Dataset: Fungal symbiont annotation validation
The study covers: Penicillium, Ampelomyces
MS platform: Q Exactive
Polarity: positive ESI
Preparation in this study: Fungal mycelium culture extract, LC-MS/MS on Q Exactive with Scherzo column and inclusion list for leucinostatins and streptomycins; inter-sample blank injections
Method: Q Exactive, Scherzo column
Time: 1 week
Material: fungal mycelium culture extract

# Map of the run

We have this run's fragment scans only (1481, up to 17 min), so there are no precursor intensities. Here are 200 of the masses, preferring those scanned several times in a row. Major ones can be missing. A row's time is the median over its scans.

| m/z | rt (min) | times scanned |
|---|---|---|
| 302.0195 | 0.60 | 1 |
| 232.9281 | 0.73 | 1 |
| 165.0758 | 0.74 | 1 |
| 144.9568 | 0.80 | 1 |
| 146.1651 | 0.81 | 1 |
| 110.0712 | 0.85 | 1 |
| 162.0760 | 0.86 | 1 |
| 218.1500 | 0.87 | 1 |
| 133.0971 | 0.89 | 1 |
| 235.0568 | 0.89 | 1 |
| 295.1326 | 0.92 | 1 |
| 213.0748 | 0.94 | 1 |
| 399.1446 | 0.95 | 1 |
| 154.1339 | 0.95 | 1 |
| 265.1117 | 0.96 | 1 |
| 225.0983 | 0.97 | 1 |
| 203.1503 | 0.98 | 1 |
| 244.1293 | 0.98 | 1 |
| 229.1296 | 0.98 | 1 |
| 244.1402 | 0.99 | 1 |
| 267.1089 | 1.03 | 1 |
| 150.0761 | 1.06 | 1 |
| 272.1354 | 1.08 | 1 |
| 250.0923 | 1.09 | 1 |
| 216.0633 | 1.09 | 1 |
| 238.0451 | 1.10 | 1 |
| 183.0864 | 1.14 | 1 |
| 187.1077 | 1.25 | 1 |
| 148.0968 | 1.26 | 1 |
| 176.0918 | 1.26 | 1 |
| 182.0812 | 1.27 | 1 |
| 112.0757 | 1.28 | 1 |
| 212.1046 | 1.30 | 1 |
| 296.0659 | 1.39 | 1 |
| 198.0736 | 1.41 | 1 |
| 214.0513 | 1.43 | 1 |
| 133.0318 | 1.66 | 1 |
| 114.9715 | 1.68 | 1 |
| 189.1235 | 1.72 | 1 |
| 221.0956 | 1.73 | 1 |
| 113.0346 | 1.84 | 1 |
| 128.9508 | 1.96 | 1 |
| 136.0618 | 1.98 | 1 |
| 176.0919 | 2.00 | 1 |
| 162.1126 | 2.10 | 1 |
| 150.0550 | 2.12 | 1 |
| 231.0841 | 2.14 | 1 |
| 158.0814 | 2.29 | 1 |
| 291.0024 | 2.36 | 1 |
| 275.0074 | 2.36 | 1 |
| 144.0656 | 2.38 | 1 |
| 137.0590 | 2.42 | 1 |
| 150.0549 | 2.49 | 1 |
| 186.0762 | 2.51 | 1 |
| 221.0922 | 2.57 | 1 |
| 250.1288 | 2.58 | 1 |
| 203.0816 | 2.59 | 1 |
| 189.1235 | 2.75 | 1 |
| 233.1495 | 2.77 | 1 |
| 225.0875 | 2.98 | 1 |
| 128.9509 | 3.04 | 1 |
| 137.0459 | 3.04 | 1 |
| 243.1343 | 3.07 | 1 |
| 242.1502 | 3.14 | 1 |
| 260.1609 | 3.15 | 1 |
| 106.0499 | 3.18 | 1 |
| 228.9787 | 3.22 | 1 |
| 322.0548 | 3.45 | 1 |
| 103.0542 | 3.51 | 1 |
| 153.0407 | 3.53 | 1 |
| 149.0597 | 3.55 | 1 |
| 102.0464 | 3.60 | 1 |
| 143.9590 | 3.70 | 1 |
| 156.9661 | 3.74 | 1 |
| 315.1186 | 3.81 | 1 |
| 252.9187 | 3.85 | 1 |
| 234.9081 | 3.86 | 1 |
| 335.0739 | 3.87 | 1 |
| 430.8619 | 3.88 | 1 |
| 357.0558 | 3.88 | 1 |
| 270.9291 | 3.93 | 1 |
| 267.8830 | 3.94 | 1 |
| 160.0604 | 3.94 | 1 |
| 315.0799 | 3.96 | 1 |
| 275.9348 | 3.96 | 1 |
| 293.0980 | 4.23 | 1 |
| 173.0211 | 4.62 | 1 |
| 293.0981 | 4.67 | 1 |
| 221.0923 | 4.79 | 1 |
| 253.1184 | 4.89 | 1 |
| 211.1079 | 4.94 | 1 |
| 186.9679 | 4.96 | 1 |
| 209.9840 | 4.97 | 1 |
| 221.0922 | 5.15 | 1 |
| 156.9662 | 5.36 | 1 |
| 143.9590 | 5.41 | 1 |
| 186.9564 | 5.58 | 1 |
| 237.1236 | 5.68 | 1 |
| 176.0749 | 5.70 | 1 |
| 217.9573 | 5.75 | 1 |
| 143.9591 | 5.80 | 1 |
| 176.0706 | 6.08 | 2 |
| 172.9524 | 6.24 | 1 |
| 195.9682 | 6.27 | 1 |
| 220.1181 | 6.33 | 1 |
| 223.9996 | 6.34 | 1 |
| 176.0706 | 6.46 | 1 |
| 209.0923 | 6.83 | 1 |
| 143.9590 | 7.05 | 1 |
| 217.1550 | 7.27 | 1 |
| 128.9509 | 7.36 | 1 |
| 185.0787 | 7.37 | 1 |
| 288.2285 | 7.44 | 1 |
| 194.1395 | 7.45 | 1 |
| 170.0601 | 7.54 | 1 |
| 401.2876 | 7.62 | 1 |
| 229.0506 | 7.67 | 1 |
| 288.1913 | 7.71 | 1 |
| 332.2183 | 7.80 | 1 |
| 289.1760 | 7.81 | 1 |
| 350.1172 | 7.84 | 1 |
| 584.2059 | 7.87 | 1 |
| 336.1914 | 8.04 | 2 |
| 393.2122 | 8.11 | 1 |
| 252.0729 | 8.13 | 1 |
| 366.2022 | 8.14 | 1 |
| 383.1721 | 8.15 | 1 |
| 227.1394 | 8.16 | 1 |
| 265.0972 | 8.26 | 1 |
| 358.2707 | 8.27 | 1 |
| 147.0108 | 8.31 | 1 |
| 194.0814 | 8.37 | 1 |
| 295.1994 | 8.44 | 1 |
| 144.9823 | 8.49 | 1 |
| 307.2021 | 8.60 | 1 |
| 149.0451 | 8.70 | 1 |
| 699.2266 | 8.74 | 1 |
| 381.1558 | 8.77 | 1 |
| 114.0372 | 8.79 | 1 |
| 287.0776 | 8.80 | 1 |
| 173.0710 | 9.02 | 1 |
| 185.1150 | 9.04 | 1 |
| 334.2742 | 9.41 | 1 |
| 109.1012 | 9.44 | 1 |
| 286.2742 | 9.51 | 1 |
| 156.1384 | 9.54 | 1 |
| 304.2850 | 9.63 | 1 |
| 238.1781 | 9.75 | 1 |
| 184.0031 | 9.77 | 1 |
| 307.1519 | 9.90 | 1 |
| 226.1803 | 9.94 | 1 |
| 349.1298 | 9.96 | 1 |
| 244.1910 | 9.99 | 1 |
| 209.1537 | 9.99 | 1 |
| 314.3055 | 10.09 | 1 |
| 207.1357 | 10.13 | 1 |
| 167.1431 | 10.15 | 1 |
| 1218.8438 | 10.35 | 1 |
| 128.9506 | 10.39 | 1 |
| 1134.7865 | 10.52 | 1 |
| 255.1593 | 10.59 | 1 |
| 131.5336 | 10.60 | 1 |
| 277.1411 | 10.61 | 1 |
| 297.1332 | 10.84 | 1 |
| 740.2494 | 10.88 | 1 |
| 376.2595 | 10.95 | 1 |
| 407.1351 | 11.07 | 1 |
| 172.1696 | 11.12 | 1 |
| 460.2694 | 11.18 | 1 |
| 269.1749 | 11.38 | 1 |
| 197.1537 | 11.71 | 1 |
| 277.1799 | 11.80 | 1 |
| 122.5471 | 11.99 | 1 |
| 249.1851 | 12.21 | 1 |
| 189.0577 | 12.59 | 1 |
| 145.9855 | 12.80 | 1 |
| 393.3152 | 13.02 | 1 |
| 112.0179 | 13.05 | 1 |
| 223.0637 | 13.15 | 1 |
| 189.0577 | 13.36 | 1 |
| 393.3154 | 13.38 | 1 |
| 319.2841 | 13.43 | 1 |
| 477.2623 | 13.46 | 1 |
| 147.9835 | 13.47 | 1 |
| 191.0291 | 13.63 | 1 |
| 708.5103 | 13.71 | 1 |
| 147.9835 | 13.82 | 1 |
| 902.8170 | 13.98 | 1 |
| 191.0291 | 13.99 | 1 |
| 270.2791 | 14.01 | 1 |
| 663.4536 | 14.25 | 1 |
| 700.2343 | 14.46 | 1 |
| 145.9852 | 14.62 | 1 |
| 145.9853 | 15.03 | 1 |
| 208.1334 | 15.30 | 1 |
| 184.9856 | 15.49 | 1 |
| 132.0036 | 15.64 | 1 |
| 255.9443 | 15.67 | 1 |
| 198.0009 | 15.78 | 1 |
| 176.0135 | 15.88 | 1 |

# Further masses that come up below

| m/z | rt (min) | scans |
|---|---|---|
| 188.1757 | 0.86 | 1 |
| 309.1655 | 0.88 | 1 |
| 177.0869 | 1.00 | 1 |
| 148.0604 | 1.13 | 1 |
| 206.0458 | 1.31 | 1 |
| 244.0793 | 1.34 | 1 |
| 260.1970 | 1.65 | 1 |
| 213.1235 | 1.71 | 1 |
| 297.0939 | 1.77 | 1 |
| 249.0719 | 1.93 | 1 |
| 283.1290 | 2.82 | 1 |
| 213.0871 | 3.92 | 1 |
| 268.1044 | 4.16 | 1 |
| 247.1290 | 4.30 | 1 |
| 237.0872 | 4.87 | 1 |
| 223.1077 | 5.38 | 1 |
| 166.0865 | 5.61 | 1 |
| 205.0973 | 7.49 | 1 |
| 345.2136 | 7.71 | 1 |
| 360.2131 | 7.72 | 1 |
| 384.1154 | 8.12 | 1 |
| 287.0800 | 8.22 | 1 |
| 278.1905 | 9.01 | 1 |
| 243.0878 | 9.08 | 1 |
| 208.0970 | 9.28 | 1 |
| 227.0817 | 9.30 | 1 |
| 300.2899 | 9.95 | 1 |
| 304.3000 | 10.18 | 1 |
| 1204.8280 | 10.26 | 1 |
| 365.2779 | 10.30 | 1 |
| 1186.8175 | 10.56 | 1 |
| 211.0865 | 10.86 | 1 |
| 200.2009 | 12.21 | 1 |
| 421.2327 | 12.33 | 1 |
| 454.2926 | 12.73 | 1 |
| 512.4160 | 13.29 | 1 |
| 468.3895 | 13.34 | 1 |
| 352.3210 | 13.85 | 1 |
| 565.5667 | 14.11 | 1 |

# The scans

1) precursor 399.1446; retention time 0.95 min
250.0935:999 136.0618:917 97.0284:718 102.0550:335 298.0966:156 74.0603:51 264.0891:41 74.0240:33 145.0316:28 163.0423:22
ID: [M+H]+ of S-adenosyl-L-methionine (C15H22N6O5S); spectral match. C[S+](CCC(N)C(=O)[O-])CC1OC(n2cnc3c(N)ncnc32)C(O)C1O.
Assigned peaks: 97.0284: C5H5O2+ | 102.0550: C4H8NO2+ | 136.0618: C5H6N5+ protonated adenine | 250.0935: C10H12N5O3+ (loss of C5H11NO2S) | 298.0966: C11H16N5O3S+ (loss of C4H7NO2)

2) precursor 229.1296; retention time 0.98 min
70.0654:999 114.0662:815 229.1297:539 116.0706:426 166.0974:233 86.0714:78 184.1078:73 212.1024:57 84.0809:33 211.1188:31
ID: C9H16N4O3, seen as [M+H]+. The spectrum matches N(delta)-(5-Methyl-4-oxo-2-imidazolin-2-yl)ornithine, O=C1NC(NCCCC(N)C(=O)O)=NC1C (MSI level 2). The isomer Cc1[nH]c(NCCCC(N)C(=O)O)nc1O fits about as well. (Organic acids and derivatives > Carboxylic acids and derivatives).
Assigned peaks: 70.0654: C4H8N+ (loss of C5H9N3O3) | 86.0714: C3H8N3+ (loss of C6H9NO3) | 114.0662: C4H8N3O+ (loss of C5H9NO2) | 116.0706: C5H10NO2+ (loss of C4H7N3O) | 166.0974: C8H12N3O+ (loss of CH5NO2) | 184.1078: C8H14N3O2+ (loss of CH3NO) | 211.1188: C9H15N4O2+ (loss of H2O) | 212.1024: C9H14N3O3+ (loss of NH3) | 229.1297: C9H17N4O3+ precursor

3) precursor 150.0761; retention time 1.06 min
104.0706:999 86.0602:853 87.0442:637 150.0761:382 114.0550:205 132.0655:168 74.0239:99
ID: [M+H]+ of C5H11NO4; best candidate, uncertain: NC(CC(O)CO)C(=O)O. Class: Carboxylic acids and derivatives.
Assigned peaks: 74.0239: C2H4NO2+ (loss of C3H8O2) | 86.0602: C4H8NO+ (loss of CH2O2 + H2O) | 87.0442: C4H7O2+ (loss of CH5NO2) | 104.0706: C4H10NO2+ (loss of CH2O2) | 114.0550: C5H8NO2+ (loss of 2 H2O) | 132.0655: C5H10NO3+ (loss of H2O) | 150.0761: C5H12NO4+ precursor
Structure candidates for C5H11NO4 [M+H]+, most likely first: NC(CC(O)CO)C(=O)O: 65% | 2-amino-4,4-dihydroxy-3-methylbutanoic acid, CC(C(O)O)C(N)C(=O)O: 6% | not listed: 29%

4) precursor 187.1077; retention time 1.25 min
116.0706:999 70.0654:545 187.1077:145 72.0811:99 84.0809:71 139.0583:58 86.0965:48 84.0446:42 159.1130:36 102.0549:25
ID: Likely Alanyl-proline, CC(N)C(=O)N1CCCC1C(=O)O or a close isomer (C8H14N2O3, [M+H]+). Class: Carboxylic acids and derivatives.
Assigned peaks: 70.0654: C4H8N+ (loss of C4H7NO3) | 72.0811: C4H10N+ (loss of C4H5NO3) | 84.0446: C4H6NO+ (loss of C4H9NO2) | 84.0809: C5H10N+ (loss of C3H5NO3) | 86.0965: C5H12N+ (loss of C3H3NO3) | 116.0706: C5H10NO2+ (loss of C3H5NO) | 187.1077: C8H15N2O3+ precursor

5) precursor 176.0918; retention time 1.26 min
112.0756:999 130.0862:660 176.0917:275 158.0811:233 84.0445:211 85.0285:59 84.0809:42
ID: [M+H]+ of C7H13NO4; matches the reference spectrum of CCNC(CCC(=O)O)C(=O)O.
Assigned peaks: 84.0445: C4H6NO+ (loss of C3H8O3) | 84.0809: C5H10N+ (loss of C2H4O4) | 85.0285: C4H5O2+ (loss of C3H9NO2) | 112.0756: C6H10NO+ (loss of CH2O2 + H2O) | 130.0862: C6H12NO2+ (loss of CH2O2) | 158.0811: C7H12NO3+ (loss of H2O) | 176.0917: C7H14NO4+ precursor

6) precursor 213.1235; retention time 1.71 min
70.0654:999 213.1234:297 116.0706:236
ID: Likely Pro-Pro, O=C(O)C1CCCN1C(=O)C1CCCN1 or a close isomer (C10H16N2O3, [M+H]+). Class: Carboxylic acids and derivatives.
Assigned peaks: 70.0654: C4H8N+ (loss of C6H9NO3) | 116.0706: C5H10NO2+ (loss of C5H7NO) | 213.1234: C10H17N2O3+ precursor

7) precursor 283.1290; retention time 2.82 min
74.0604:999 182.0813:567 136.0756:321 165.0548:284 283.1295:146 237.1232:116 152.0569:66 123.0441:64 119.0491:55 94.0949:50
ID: Likely Thr-Tyr, CC(O)C(N)C(=O)NC(Cc1ccc(O)cc1)C(=O)O or a close isomer (C13H18N2O5, [M+H]+). Class: Carboxylic acids and derivatives.
Assigned peaks: 74.0604: C3H8NO+ | 119.0491: C8H7O+ (loss of C5H12N2O4) | 123.0441: C7H7O2+ (loss of C6H12N2O3) | 136.0756: C8H10NO+ (loss of C5H9NO4) | 165.0548: C9H9O3+ (loss of C4H10N2O2) | 182.0813: C9H12NO3+ (loss of C4H7NO2) | 237.1232: C12H17N2O3+ (loss of CH2O2) | 283.1295: C13H19N2O5+ precursor

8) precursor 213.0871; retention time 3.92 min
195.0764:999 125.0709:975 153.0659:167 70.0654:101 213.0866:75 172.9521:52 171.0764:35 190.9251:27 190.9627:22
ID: Tentatively O=C(O)CC1NC(=O)C2CCCN2C1=O or a related isomer (C9H12N2O4, [M+H]+). Class: Carboxylic acids and derivatives.
Assigned peaks: 70.0654: C4H8N+ (loss of C5H5NO4) | 125.0709: C6H9N2O+ (loss of C3H4O3) | 153.0659: C7H9N2O2+ (loss of C2H4O2) | 195.0764: C9H11N2O3+ (loss of H2O) | 213.0866: C9H13N2O4+ precursor

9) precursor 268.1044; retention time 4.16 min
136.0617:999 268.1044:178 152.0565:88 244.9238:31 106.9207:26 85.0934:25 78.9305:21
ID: [M+H]+ of C10H13N5O4; best candidate, uncertain: Adenosine, Nc1ncnc2c1ncn2C1OC(CO)C(O)C1O.
Assigned peaks: 136.0617: C5H6N5+ (loss of C5H8O4) | 152.0565: C5H6N5O+ (loss of C5H8O3) | 268.1044: C10H14N5O4+ precursor
Structure candidates for C10H13N5O4 [M+H]+, most likely first: Adenosine, Nc1ncnc2c1ncn2C1OC(CO)C(O)C1O: 65% | not listed: 35%

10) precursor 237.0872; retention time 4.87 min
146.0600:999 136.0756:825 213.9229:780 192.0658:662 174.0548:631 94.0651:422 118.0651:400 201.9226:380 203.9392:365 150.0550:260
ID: [M+H]+ of C11H12N2O4; best candidate, uncertain: Formylkynurenine, NC(CC(=O)c1ccccc1NC=O)C(=O)O. Class: Organooxygen compounds.
Assigned peaks: 94.0651: C6H8N+ (loss of C5H5NO4) | 118.0651: C8H8N+ (loss of C3H5NO4) | 136.0756: C8H10NO+ (loss of C3H3NO3) | 146.0600: C9H8NO+ (loss of C2H5NO3) | 150.0550: C8H8NO2+ (loss of C3H5NO2) | 174.0548: C10H8NO2+ (loss of CH5NO2) | 192.0658: C10H10NO3+ (loss of CH3NO)
Structure candidates for C11H12N2O4 [M+H]+, most likely first: Formylkynurenine, NC(CC(=O)c1ccccc1NC=O)C(=O)O: 65% | 4-(2-aminophenyl)-2-formamido-4-oxobutanoic acid, Nc1ccccc1C(=O)CC(NC=O)C(=O)O: 14% | not listed: 21%

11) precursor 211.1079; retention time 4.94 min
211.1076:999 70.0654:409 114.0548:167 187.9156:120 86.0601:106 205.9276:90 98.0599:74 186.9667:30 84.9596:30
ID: Tentatively Cyclic-Pro-hyp, O=C1C2CC(O)CN2C(=O)C2CCCN12 or a related isomer (C10H14N2O3, [M+H]+). Class: Carboxylic acids and derivatives.
Assigned peaks: 70.0654: C4H8N+ (loss of C6H7NO3) | 86.0601: C4H8NO+ (loss of C6H7NO2) | 98.0599: C5H8NO+ (loss of C5H7NO2) | 114.0548: C5H8NO2+ (loss of C5H7NO) | 211.1076: C10H15N2O3+ precursor

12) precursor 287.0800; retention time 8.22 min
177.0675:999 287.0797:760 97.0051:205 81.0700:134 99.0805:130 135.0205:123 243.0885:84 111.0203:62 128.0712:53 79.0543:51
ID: [M+H]+ of C9H20O6P2, probably CCC1(COP(C)(=O)OC)COP(C)(=O)OC1. Class: Organooxygen compounds.
Assigned peaks: 79.0543: C6H7+ | 81.0700: C6H9+ | 97.0051: CH6O3P+ (loss of C8H15O3P) | 99.0805: C6H11O+ (loss of C3H10O5P2) | 111.0203: C2H8O3P+ (loss of C7H13O3P) | 135.0205: C4H8O3P+ (loss of C5H13O3P) | 177.0675: C7H14O3P+ (loss of C2H7O3P) | 287.0797: C9H21O6P2+ precursor
Structure candidates for C9H20O6P2 [M+H]+, most likely first: CCC1(COP(C)(=O)OC)COP(C)(=O)OC1: 77% | not listed: 23%

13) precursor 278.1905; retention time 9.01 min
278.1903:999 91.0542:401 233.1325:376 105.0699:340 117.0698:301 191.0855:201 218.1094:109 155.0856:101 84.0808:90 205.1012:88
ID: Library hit: Amitriptyline; C20H23N; [M+H]+; CN(C)CCC=C1c2ccccc2CCc2ccccc21. Class: Dibenzocycloheptenes.
Assigned peaks: 84.0808: C5H10N+ (loss of C15H14) | 91.0542: C7H7+ benzyl/tropylium | 105.0699: C8H9+ (loss of C12H15N) | 117.0698: C9H9+ (loss of C11H15N) | 155.0856: C12H11+ (loss of C8H13N) | 191.0855: C15H11+ (loss of C5H13N) | 205.1012: C16H13+ (loss of C4H11N) | 218.1094: C17H14+• | 233.1325: C18H17+ (loss of C2H7N) | 278.1903: C20H24N+ precursor

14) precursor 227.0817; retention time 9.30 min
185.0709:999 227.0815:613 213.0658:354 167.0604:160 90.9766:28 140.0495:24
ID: [M+H]+ of C13H10N2O2; best candidate, uncertain: methyl 9H-pyrido[3,4-b]indole-3-carboxylate, COC(=O)c1cc2c(cn1)[nH]c1ccccc12.
Assigned peaks: 167.0604: C11H7N2+ (loss of C2H4O2) | 185.0709: C11H9N2O+ (loss of C2H2O) | 213.0658: C12H9N2O2+ (loss of CH2) | 227.0815: C13H11N2O2+ precursor
Structure candidates for C13H10N2O2 [M+H]+, most likely first: methyl 9H-pyrido[3,4-b]indole-3-carboxylate, COC(=O)c1cc2c(cn1)[nH]c1ccccc12: 63% | COC(=O)c1nccc2c1[nH]c1ccccc12: 12% | not listed: 25%

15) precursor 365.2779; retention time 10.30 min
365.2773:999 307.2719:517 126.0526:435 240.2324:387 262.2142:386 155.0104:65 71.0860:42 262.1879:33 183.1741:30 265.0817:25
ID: Lauramidopropyl betaine, CCCCCCCCCCCC(=O)NCCC[N+](C)(C)CC(=O)[O-] or a close isomer (C19H38N2O3, [M+Na]+). Class: Carboxylic acids and derivatives.
Assigned peaks: 71.0860: C5H11+ | 126.0526: C4H9NNaO2+ | 183.1741: C12H23O+ (loss of C7H15N2NaO2) | 240.2324: C15H30NO+ (loss of C4H8NNaO2) | 262.2142: C15H29NNaO+ (loss of C4H9NO2) | 307.2719: C17H36N2NaO+ (loss of C2H2O2) | 365.2773: C19H38N2NaO3+ precursor

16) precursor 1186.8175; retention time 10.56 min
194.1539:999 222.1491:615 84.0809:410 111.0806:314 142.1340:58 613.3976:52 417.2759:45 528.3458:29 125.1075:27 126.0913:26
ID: Tentatively CCC(=O)C=CCC(C)CC(NC(=O)C1CC(C)CN1C(=O)C=CC(C)CC)C(=O)NC(C(=O)NC(C)(C)C(=O)NC(CC(C)C)C(=O)NC(CC(C)C)C(=O)NC(C)(C)C(=O)NC(C)(C)C(=O)NCCC(=O)NC(C)CNC)C(O)C(C)C or a related isomer (C61H107N11O12, [M+H]+). Class: Peptidomimetics.
Assigned peaks: 84.0809: C5H10N+ | 111.0806: C7H11O+ | 142.1340: C7H16N3+ | 194.1539: C12H20NO+ | 222.1491: C13H20NO2+
Structure candidates, most likely first: CCC(=O)C=CCC(C)CC(NC(=O)C1CC(C)CN1C(=O)C=CC(C)CC)C(=O)NC(C(=O)NC(C)(C)C(=O)NC(CC(C)C)C(=O)NC(CC(C)C)C(=O)NC(C)(C)C(=O)NC(C)(C)C(=O)NCCC(=O)NC(C)CNC)C(O)C(C)C as [M+H]+: 42% | Leucinostatin B, CCC(=O)CC(O)CC(C)CC(NC(=O)C1CC(C)CN1C(=O)C=CC(C)CC)C(=O)NC(C(=O)NC(C)(C)C(=O)NC(CC(C)C)C(=O)NC(CC(C)C)C(=O)NC(C)(C)C(=O)NC(C)(C)C(=O)NCCC(=O)NC(C)CNC)C(O)C(C)C as [M+H-H2O]+: 31% | not listed: 27%

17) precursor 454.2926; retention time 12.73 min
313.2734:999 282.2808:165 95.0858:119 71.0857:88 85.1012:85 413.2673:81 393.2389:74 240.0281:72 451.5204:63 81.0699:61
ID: lysophosphatidylethanolamine; LPE 16:0; C21H44NO7P; [M+H]+.
Assigned peaks: 71.0857: C5H11+ | 81.0699: C6H9+ | 85.1012: C6H13+ | 95.0858: C7H11+ | 313.2734: C19H37O3+ (loss of C2H8NO4P) | 413.2673: C19H42O7P+ (loss of C2H3N)

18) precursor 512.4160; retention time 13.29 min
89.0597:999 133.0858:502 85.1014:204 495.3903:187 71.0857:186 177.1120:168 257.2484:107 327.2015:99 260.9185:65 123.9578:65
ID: Tentatively Dodecylheptaglycol, CCCCCCCCCCCCOCCOCCOCCOCCOCCOCCOCCO or a related isomer (C26H54O8, [M+NH4]+). Class: Organooxygen compounds.
Assigned peaks: 71.0857: C5H11+ | 85.1014: C6H13+ | 89.0597: C4H9O2+ | 133.0858: C6H13O3+ | 177.1120: C8H17O4+ | 257.2484: C16H33O2+ | 327.2015: C14H31O8+ (loss of C12H27N) | 495.3903: C26H55O8+ (loss of NH3)

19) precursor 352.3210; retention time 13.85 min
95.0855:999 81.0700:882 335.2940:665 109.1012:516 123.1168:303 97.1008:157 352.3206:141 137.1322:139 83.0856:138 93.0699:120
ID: A weak lead: FA 22:3, C22H38O2, [M+NH4]+.
Assigned peaks: 81.0700: C6H9+ | 83.0856: C6H11+ | 93.0699: C7H9+ | 95.0855: C7H11+ | 97.1008: C7H13+ | 109.1012: C8H13+ | 123.1168: C9H15+ | 137.1322: C10H17+ | 335.2940: C22H39O2+ (loss of NH3) | 352.3206: C22H42NO2+ precursor

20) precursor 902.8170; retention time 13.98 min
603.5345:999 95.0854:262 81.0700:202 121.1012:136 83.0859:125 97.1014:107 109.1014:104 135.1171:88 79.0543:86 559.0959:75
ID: Lipid: TG 54:3 (C57H104O6, [M+NH4]+).
Assigned peaks: 79.0543: C6H7+ | 81.0700: C6H9+ | 83.0859: C6H11+ | 95.0854: C7H11+ | 97.1014: C7H13+ | 109.1014: C8H13+ | 121.1012: C9H13+ | 135.1171: C10H15+ | 603.5345: C39H71O4+

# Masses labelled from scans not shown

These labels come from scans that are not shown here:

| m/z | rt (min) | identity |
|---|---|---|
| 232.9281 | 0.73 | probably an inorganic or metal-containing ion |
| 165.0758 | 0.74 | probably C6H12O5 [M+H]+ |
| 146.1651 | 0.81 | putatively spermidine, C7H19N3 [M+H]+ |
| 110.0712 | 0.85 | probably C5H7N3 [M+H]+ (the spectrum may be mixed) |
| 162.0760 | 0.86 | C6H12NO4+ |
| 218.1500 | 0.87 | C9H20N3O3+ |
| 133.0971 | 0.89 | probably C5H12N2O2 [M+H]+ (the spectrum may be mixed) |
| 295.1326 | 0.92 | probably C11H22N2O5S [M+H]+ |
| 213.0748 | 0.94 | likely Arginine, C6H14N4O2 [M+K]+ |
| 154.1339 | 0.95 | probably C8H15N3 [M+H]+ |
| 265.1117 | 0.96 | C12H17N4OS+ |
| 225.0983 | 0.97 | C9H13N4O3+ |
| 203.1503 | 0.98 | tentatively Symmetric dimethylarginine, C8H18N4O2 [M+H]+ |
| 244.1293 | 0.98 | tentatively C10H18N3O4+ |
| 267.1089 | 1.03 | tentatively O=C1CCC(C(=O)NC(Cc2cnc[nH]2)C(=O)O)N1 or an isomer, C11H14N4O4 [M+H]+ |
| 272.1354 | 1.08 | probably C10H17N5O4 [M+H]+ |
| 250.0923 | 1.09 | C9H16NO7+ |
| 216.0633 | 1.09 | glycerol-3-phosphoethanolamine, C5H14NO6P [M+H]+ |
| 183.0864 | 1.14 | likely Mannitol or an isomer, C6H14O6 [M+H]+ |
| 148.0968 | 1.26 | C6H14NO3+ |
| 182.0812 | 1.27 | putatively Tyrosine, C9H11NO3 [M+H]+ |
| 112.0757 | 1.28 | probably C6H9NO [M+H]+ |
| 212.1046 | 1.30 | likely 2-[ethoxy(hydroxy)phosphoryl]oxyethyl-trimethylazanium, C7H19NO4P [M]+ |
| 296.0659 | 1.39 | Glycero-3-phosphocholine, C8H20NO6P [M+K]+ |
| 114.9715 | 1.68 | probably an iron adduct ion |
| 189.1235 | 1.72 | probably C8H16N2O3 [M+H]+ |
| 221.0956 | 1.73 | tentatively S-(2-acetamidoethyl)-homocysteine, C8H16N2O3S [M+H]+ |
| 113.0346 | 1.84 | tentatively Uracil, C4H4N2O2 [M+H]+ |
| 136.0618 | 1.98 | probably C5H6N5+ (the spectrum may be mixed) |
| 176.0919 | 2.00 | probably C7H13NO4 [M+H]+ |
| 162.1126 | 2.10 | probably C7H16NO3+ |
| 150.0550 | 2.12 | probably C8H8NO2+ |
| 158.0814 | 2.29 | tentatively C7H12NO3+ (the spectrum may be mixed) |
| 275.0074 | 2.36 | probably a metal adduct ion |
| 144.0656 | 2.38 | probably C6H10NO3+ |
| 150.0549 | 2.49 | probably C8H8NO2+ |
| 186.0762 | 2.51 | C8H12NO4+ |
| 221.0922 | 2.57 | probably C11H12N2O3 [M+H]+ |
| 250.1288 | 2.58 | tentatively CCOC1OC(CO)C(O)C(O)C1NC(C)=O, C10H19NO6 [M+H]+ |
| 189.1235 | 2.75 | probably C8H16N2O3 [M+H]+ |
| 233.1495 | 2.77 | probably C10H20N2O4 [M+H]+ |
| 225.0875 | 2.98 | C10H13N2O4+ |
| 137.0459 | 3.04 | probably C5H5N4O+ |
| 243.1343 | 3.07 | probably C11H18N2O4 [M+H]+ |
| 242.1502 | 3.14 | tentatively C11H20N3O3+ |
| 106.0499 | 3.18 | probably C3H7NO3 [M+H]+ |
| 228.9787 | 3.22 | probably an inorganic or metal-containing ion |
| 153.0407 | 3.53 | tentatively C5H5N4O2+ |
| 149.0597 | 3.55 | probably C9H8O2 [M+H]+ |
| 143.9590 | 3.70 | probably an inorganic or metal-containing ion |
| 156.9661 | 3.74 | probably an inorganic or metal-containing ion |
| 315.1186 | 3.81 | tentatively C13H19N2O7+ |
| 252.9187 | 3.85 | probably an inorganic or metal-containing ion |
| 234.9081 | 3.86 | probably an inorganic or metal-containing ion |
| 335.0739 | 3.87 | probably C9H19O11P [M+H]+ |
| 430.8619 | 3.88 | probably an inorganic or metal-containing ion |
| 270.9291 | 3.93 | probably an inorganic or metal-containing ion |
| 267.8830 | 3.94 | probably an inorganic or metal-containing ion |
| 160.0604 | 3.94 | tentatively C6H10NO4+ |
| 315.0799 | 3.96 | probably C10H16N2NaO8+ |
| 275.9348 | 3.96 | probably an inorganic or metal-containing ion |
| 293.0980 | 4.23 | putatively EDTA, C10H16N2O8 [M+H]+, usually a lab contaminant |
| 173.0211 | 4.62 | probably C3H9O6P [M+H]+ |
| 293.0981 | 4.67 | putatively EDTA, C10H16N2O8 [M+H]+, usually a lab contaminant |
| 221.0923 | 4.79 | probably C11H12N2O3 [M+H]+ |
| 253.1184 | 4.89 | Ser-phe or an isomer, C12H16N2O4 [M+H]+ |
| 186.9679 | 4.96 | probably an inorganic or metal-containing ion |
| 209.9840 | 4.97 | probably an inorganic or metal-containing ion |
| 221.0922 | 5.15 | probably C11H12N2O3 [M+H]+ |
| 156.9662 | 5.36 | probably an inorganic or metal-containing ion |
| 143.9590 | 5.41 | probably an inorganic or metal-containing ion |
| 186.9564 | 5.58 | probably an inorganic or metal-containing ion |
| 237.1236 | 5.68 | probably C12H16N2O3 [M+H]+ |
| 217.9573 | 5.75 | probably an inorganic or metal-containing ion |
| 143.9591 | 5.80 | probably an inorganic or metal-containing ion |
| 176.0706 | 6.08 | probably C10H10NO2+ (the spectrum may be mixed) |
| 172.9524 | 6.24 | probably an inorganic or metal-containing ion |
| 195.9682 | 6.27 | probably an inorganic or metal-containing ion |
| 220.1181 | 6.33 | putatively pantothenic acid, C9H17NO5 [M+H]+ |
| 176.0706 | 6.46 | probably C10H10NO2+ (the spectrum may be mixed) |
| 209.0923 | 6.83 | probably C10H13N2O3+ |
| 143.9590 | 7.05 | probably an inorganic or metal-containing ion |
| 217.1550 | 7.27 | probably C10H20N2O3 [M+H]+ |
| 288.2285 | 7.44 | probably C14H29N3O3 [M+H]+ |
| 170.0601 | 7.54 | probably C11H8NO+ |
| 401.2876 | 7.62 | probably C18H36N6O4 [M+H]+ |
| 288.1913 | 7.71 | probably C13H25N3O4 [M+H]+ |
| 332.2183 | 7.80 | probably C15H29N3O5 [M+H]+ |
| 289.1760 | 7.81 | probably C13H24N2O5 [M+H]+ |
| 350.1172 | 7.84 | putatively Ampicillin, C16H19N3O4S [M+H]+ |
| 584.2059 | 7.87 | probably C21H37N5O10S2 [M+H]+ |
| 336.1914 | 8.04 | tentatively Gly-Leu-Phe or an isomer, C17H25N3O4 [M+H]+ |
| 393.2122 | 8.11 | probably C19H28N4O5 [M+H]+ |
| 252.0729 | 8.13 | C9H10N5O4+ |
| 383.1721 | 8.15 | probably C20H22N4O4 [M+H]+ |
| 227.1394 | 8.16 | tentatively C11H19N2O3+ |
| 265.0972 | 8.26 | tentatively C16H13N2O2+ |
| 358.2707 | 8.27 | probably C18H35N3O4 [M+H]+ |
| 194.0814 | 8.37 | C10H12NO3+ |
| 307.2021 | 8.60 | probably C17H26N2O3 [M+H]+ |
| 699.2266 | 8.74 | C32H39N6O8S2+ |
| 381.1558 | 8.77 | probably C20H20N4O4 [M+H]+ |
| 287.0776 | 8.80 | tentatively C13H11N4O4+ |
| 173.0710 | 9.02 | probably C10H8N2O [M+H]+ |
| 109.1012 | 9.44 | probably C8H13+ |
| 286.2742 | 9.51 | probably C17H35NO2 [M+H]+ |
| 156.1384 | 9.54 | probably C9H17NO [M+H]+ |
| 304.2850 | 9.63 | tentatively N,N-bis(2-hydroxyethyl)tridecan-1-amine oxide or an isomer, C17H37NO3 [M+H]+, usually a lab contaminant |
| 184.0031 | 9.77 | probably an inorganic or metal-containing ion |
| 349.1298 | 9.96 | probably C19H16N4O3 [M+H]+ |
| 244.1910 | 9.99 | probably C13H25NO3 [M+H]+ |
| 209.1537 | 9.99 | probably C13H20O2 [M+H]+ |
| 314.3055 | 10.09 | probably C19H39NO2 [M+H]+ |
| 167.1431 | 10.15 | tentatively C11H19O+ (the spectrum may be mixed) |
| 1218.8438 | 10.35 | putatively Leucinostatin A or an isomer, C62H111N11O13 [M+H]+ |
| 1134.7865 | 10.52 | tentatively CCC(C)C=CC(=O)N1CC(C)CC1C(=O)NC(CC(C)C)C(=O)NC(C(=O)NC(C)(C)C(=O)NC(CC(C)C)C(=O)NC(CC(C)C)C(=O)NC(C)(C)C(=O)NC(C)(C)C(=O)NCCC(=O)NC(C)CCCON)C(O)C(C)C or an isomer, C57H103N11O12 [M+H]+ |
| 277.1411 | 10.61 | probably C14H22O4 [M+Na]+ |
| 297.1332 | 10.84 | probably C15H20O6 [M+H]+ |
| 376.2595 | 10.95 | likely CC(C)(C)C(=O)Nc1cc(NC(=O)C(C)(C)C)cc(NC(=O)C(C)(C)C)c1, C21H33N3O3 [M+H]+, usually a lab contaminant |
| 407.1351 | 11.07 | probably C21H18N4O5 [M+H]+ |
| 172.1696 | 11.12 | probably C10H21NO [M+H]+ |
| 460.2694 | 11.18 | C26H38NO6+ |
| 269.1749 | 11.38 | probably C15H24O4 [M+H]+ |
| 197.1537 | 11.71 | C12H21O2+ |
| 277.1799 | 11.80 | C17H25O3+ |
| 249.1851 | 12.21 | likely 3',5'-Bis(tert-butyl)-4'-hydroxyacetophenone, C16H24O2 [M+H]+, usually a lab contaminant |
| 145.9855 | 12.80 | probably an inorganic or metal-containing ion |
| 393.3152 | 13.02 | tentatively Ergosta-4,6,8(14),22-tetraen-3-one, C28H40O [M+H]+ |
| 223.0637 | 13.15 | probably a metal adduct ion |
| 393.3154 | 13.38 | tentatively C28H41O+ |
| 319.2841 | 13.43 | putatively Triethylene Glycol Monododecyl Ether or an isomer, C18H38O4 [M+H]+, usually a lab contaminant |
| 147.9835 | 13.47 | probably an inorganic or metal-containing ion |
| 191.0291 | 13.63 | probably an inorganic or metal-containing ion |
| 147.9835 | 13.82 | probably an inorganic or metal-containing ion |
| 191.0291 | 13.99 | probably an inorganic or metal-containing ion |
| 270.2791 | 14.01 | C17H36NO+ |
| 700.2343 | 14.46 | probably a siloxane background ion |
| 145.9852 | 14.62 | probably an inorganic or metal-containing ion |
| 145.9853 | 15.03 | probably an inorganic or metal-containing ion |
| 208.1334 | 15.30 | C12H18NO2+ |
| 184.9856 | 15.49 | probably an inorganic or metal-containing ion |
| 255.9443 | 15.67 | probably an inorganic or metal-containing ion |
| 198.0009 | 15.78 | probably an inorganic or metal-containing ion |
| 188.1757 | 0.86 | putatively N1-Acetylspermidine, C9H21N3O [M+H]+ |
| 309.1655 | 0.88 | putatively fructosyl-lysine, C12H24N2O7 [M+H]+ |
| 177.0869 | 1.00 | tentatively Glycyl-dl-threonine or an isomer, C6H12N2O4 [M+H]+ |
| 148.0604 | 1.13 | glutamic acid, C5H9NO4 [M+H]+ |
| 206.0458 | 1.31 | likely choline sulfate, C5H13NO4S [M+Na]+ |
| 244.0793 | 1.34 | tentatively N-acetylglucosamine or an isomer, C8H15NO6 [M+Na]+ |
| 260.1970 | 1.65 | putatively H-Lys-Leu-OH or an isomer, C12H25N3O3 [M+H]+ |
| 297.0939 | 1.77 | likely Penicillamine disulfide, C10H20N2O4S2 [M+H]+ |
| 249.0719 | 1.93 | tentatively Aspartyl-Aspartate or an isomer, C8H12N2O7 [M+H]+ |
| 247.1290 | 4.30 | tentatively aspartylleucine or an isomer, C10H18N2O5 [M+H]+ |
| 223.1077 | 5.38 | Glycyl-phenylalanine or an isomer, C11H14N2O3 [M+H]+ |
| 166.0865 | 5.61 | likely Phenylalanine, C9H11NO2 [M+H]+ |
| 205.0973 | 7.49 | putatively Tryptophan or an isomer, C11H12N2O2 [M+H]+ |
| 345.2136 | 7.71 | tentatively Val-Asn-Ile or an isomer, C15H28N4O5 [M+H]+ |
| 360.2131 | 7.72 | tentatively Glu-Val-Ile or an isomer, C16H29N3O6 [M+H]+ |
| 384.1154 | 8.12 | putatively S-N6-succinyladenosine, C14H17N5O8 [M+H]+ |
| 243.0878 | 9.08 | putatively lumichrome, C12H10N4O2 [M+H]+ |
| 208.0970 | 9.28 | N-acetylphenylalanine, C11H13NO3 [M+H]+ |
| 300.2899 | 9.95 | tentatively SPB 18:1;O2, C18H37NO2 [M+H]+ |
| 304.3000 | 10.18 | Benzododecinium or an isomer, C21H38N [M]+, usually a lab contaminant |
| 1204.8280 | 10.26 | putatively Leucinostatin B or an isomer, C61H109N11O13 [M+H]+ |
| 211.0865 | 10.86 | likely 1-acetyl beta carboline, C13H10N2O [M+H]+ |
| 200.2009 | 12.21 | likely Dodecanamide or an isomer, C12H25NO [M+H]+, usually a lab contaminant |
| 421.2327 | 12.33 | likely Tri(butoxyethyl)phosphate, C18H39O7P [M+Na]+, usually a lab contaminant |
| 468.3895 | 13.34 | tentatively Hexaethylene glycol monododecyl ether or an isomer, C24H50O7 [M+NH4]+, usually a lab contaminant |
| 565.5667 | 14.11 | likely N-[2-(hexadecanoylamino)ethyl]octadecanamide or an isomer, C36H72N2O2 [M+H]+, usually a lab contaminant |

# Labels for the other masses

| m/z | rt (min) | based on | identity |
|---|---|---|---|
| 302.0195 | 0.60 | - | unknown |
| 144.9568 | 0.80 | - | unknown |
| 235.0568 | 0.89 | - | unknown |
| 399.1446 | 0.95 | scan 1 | putatively S-adenosyl-L-methionine, C15H22N6O5S [M+H]+ |
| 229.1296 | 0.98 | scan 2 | putatively N(delta)-(5-Methyl-4-oxo-2-imidazolin-2-yl)ornithine or an isomer, C9H16N4O3 [M+H]+ |
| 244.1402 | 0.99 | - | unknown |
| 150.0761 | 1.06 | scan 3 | tentatively NC(CC(O)CO)C(=O)O, C5H11NO4 [M+H]+ |
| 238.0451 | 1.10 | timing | probably [M+Na]+ of the molecule that gives 216.0633 (glycerol-3-phosphoethanolamine) |
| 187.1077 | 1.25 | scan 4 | likely Alanyl-proline or an isomer, C8H14N2O3 [M+H]+ |
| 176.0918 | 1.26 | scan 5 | putatively CCNC(CCC(=O)O)C(=O)O, C7H13NO4 [M+H]+ |
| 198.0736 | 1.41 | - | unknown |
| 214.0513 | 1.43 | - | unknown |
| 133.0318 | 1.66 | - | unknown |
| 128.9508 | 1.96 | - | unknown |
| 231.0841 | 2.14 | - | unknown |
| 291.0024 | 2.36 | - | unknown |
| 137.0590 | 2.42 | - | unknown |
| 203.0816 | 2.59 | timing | probably [M+H-H2O]+ of the molecule that gives 221.0922 (C11H12N2O3) |
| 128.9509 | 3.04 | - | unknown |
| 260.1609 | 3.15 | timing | probably [M+NH4]+ of the molecule that gives 243.1343 (C11H18N2O4) |
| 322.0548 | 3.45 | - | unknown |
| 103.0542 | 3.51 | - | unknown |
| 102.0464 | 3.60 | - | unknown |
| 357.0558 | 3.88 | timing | probably [M+Na]+ of the molecule that gives 335.0739 (C9H19O11P) |
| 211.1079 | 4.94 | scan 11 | tentatively Cyclic-Pro-hyp or an isomer, C10H14N2O3 [M+H]+ |
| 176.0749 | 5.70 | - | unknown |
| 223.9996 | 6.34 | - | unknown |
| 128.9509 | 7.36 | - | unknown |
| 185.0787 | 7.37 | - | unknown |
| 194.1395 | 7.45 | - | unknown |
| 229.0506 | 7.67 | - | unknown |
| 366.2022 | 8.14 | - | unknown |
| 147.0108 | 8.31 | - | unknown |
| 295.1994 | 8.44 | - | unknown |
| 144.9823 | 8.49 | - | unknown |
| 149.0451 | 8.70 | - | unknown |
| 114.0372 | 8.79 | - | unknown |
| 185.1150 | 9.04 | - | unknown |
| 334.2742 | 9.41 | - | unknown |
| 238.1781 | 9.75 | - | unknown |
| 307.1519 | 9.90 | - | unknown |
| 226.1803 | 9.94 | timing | probably [M+H-H2O]+ of the molecule that gives 244.1910 (C13H25NO3) |
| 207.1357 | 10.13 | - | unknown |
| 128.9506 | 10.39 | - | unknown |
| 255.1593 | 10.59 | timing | probably [M+H]+ of the molecule that gives 277.1411 (C14H22O4) |
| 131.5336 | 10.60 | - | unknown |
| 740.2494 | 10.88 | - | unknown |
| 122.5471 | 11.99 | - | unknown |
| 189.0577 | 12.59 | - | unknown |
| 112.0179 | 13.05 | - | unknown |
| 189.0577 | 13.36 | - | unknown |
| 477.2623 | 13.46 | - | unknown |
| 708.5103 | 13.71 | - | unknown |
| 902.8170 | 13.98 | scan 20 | TG 54:3, C57H104O6 [M+NH4]+ |
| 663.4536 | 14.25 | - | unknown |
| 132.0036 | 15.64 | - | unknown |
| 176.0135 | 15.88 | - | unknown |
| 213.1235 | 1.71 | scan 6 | likely Pro-Pro or an isomer, C10H16N2O3 [M+H]+ |
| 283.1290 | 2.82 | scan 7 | likely Thr-Tyr or an isomer, C13H18N2O5 [M+H]+ |
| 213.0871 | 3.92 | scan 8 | tentatively O=C(O)CC1NC(=O)C2CCCN2C1=O or an isomer, C9H12N2O4 [M+H]+ |
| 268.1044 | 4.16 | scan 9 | tentatively Adenosine, C10H13N5O4 [M+H]+ |
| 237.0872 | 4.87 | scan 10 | tentatively Formylkynurenine, C11H12N2O4 [M+H]+ |
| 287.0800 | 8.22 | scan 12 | likely CCC1(COP(C)(=O)OC)COP(C)(=O)OC1, C9H20O6P2 [M+H]+, usually a lab contaminant |
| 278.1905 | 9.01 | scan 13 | putatively Amitriptyline, C20H23N [M+H]+ |
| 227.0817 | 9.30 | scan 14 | tentatively methyl 9H-pyrido[3,4-b]indole-3-carboxylate, C13H10N2O2 [M+H]+ |
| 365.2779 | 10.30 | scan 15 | Lauramidopropyl betaine or an isomer, C19H38N2O3 [M+Na]+, usually a lab contaminant |
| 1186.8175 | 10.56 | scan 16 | tentatively CCC(=O)C=CCC(C)CC(NC(=O)C1CC(C)CN1C(=O)C=CC(C)CC)C(=O)NC(C(=O)NC(C)(C)C(=O)NC(CC(C)C)C(=O)NC(CC(C)C)C(=O)NC(C)(C)C(=O)NC(C)(C)C(=O)NCCC(=O)NC(C)CNC)C(O)C(C)C or an isomer, C61H107N11O12 [M+H]+ |
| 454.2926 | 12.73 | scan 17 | LPE 16:0, C21H44NO7P [M+H]+ |
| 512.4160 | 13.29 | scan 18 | tentatively Dodecylheptaglycol or an isomer, C26H54O8 [M+NH4]+, usually a lab contaminant |
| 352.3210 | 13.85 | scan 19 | tentatively FA 22:3, C22H38O2 [M+NH4]+ |

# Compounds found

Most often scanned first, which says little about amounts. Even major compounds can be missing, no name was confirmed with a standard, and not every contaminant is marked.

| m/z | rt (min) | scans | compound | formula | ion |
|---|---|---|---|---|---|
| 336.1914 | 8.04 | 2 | tentatively Gly-Leu-Phe or an isomer | C17H25N3O4 | [M+H]+ |
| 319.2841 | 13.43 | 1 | putatively Triethylene Glycol Monododecyl Ether or an isomer, usually a lab contaminant | C18H38O4 | [M+H]+ |
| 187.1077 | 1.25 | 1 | likely Alanyl-proline or an isomer | C8H14N2O3 | [M+H]+ |
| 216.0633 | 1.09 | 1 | glycerol-3-phosphoethanolamine | C5H14NO6P | [M+H]+ |
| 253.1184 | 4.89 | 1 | Ser-phe or an isomer | C12H16N2O4 | [M+H]+ |
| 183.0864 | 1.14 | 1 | likely Mannitol or an isomer | C6H14O6 | [M+H]+ |
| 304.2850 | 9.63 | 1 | tentatively N,N-bis(2-hydroxyethyl)tridecan-1-amine oxide or an isomer, usually a lab contaminant | C17H37NO3 | [M+H]+ |
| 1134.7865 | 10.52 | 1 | tentatively CCC(C)C=CC(=O)N1CC(C)CC1C(=O)NC(CC(C)C)C(=O)NC(C(=O)NC(C)(C)C(=O)NC(CC(C)C)C(=O)NC(CC(C)C)C(=O)NC(C)(C)C(=O)NC(C)(C)C(=O)NCCC(=O)NC(C)CCCON)C(O)C(C)C or an isomer | C57H103N11O12 | [M+H]+ |
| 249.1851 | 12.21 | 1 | likely 3',5'-Bis(tert-butyl)-4'-hydroxyacetophenone, usually a lab contaminant | C16H24O2 | [M+H]+ |
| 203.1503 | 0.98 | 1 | tentatively Symmetric dimethylarginine | C8H18N4O2 | [M+H]+ |
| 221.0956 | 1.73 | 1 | tentatively S-(2-acetamidoethyl)-homocysteine | C8H16N2O3S | [M+H]+ |
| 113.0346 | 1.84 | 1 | tentatively Uracil | C4H4N2O2 | [M+H]+ |
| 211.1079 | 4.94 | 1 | tentatively Cyclic-Pro-hyp or an isomer | C10H14N2O3 | [M+H]+ |
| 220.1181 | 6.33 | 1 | putatively pantothenic acid | C9H17NO5 | [M+H]+ |
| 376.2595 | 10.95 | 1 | likely CC(C)(C)C(=O)Nc1cc(NC(=O)C(C)(C)C)cc(NC(=O)C(C)(C)C)c1, usually a lab contaminant | C21H33N3O3 | [M+H]+ |
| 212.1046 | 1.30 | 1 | likely 2-[ethoxy(hydroxy)phosphoryl]oxyethyl-trimethylazanium | C7H19NO4P | [M]+ |
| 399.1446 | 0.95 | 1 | putatively S-adenosyl-L-methionine | C15H22N6O5S | [M+H]+ |
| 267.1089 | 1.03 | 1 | tentatively O=C1CCC(C(=O)NC(Cc2cnc[nH]2)C(=O)O)N1 or an isomer | C11H14N4O4 | [M+H]+ |
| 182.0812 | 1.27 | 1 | putatively Tyrosine | C9H11NO3 | [M+H]+ |
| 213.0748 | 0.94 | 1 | likely Arginine | C6H14N4O2 | [M+K]+ |
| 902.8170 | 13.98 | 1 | TG 54:3 | C57H104O6 | [M+NH4]+ |
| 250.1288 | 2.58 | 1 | tentatively CCOC1OC(CO)C(O)C(O)C1NC(C)=O | C10H19NO6 | [M+H]+ |
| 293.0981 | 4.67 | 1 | putatively EDTA, usually a lab contaminant | C10H16N2O8 | [M+H]+ |
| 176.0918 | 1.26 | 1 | putatively CCNC(CCC(=O)O)C(=O)O | C7H13NO4 | [M+H]+ |
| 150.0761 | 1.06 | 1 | tentatively NC(CC(O)CO)C(=O)O | C5H11NO4 | [M+H]+ |
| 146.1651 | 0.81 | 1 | putatively spermidine | C7H19N3 | [M+H]+ |
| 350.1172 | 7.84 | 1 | putatively Ampicillin | C16H19N3O4S | [M+H]+ |
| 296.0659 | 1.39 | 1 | Glycero-3-phosphocholine | C8H20NO6P | [M+K]+ |
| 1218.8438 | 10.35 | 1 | putatively Leucinostatin A or an isomer | C62H111N11O13 | [M+H]+ |
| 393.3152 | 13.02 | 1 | tentatively Ergosta-4,6,8(14),22-tetraen-3-one | C28H40O | [M+H]+ |
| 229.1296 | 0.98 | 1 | putatively N(delta)-(5-Methyl-4-oxo-2-imidazolin-2-yl)ornithine or an isomer | C9H16N4O3 | [M+H]+ |
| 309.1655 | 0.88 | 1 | putatively fructosyl-lysine | C12H24N2O7 | [M+H]+ |
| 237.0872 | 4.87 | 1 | tentatively Formylkynurenine | C11H12N2O4 | [M+H]+ |
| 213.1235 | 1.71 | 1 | likely Pro-Pro or an isomer | C10H16N2O3 | [M+H]+ |
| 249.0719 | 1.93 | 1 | tentatively Aspartyl-Aspartate or an isomer | C8H12N2O7 | [M+H]+ |
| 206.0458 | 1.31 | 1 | likely choline sulfate | C5H13NO4S | [M+Na]+ |
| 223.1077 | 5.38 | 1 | Glycyl-phenylalanine or an isomer | C11H14N2O3 | [M+H]+ |
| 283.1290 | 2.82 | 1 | likely Thr-Tyr or an isomer | C13H18N2O5 | [M+H]+ |
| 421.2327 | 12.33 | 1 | likely Tri(butoxyethyl)phosphate, usually a lab contaminant | C18H39O7P | [M+Na]+ |
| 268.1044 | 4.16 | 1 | tentatively Adenosine | C10H13N5O4 | [M+H]+ |
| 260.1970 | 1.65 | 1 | putatively H-Lys-Leu-OH or an isomer | C12H25N3O3 | [M+H]+ |
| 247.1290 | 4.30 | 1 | tentatively aspartylleucine or an isomer | C10H18N2O5 | [M+H]+ |
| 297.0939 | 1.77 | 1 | likely Penicillamine disulfide | C10H20N2O4S2 | [M+H]+ |
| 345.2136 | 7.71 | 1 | tentatively Val-Asn-Ile or an isomer | C15H28N4O5 | [M+H]+ |
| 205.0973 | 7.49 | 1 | putatively Tryptophan or an isomer | C11H12N2O2 | [M+H]+ |
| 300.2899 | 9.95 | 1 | tentatively SPB 18:1;O2 | C18H37NO2 | [M+H]+ |
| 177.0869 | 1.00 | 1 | tentatively Glycyl-dl-threonine or an isomer | C6H12N2O4 | [M+H]+ |
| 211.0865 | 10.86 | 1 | likely 1-acetyl beta carboline | C13H10N2O | [M+H]+ |
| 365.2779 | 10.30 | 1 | Lauramidopropyl betaine or an isomer, usually a lab contaminant | C19H38N2O3 | [M+Na]+ |
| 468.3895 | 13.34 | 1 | tentatively Hexaethylene glycol monododecyl ether or an isomer, usually a lab contaminant | C24H50O7 | [M+NH4]+ |
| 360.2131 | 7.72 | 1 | tentatively Glu-Val-Ile or an isomer | C16H29N3O6 | [M+H]+ |
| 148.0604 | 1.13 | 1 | glutamic acid | C5H9NO4 | [M+H]+ |
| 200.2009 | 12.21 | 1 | likely Dodecanamide or an isomer, usually a lab contaminant | C12H25NO | [M+H]+ |
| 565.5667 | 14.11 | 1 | likely N-[2-(hexadecanoylamino)ethyl]octadecanamide or an isomer, usually a lab contaminant | C36H72N2O2 | [M+H]+ |
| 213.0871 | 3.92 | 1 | tentatively O=C(O)CC1NC(=O)C2CCCN2C1=O or an isomer | C9H12N2O4 | [M+H]+ |
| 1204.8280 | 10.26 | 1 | putatively Leucinostatin B or an isomer | C61H109N11O13 | [M+H]+ |
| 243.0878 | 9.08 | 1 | putatively lumichrome | C12H10N4O2 | [M+H]+ |
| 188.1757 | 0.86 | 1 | putatively N1-Acetylspermidine | C9H21N3O | [M+H]+ |
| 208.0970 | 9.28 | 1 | N-acetylphenylalanine | C11H13NO3 | [M+H]+ |
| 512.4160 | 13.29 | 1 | tentatively Dodecylheptaglycol or an isomer, usually a lab contaminant | C26H54O8 | [M+NH4]+ |
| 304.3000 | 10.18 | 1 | Benzododecinium or an isomer, usually a lab contaminant | C21H38N | [M]+ |
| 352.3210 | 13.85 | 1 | tentatively FA 22:3 | C22H38O2 | [M+NH4]+ |
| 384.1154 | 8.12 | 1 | putatively S-N6-succinyladenosine | C14H17N5O8 | [M+H]+ |
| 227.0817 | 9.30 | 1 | tentatively methyl 9H-pyrido[3,4-b]indole-3-carboxylate | C13H10N2O2 | [M+H]+ |
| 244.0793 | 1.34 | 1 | tentatively N-acetylglucosamine or an isomer | C8H15NO6 | [M+Na]+ |
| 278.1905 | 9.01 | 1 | putatively Amitriptyline | C20H23N | [M+H]+ |
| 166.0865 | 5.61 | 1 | likely Phenylalanine | C9H11NO2 | [M+H]+ |
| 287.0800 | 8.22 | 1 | likely CCC1(COP(C)(=O)OC)COP(C)(=O)OC1, usually a lab contaminant | C9H20O6P2 | [M+H]+ |
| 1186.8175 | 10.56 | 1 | tentatively CCC(=O)C=CCC(C)CC(NC(=O)C1CC(C)CN1C(=O)C=CC(C)CC)C(=O)NC(C(=O)NC(C)(C)C(=O)NC(CC(C)C)C(=O)NC(CC(C)C)C(=O)NC(C)(C)C(=O)NC(C)(C)C(=O)NCCC(=O)NC(C)CNC)C(O)C(C)C or an isomer | C61H107N11O12 | [M+H]+ |
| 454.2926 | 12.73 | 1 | LPE 16:0 | C21H44NO7P | [M+H]+ |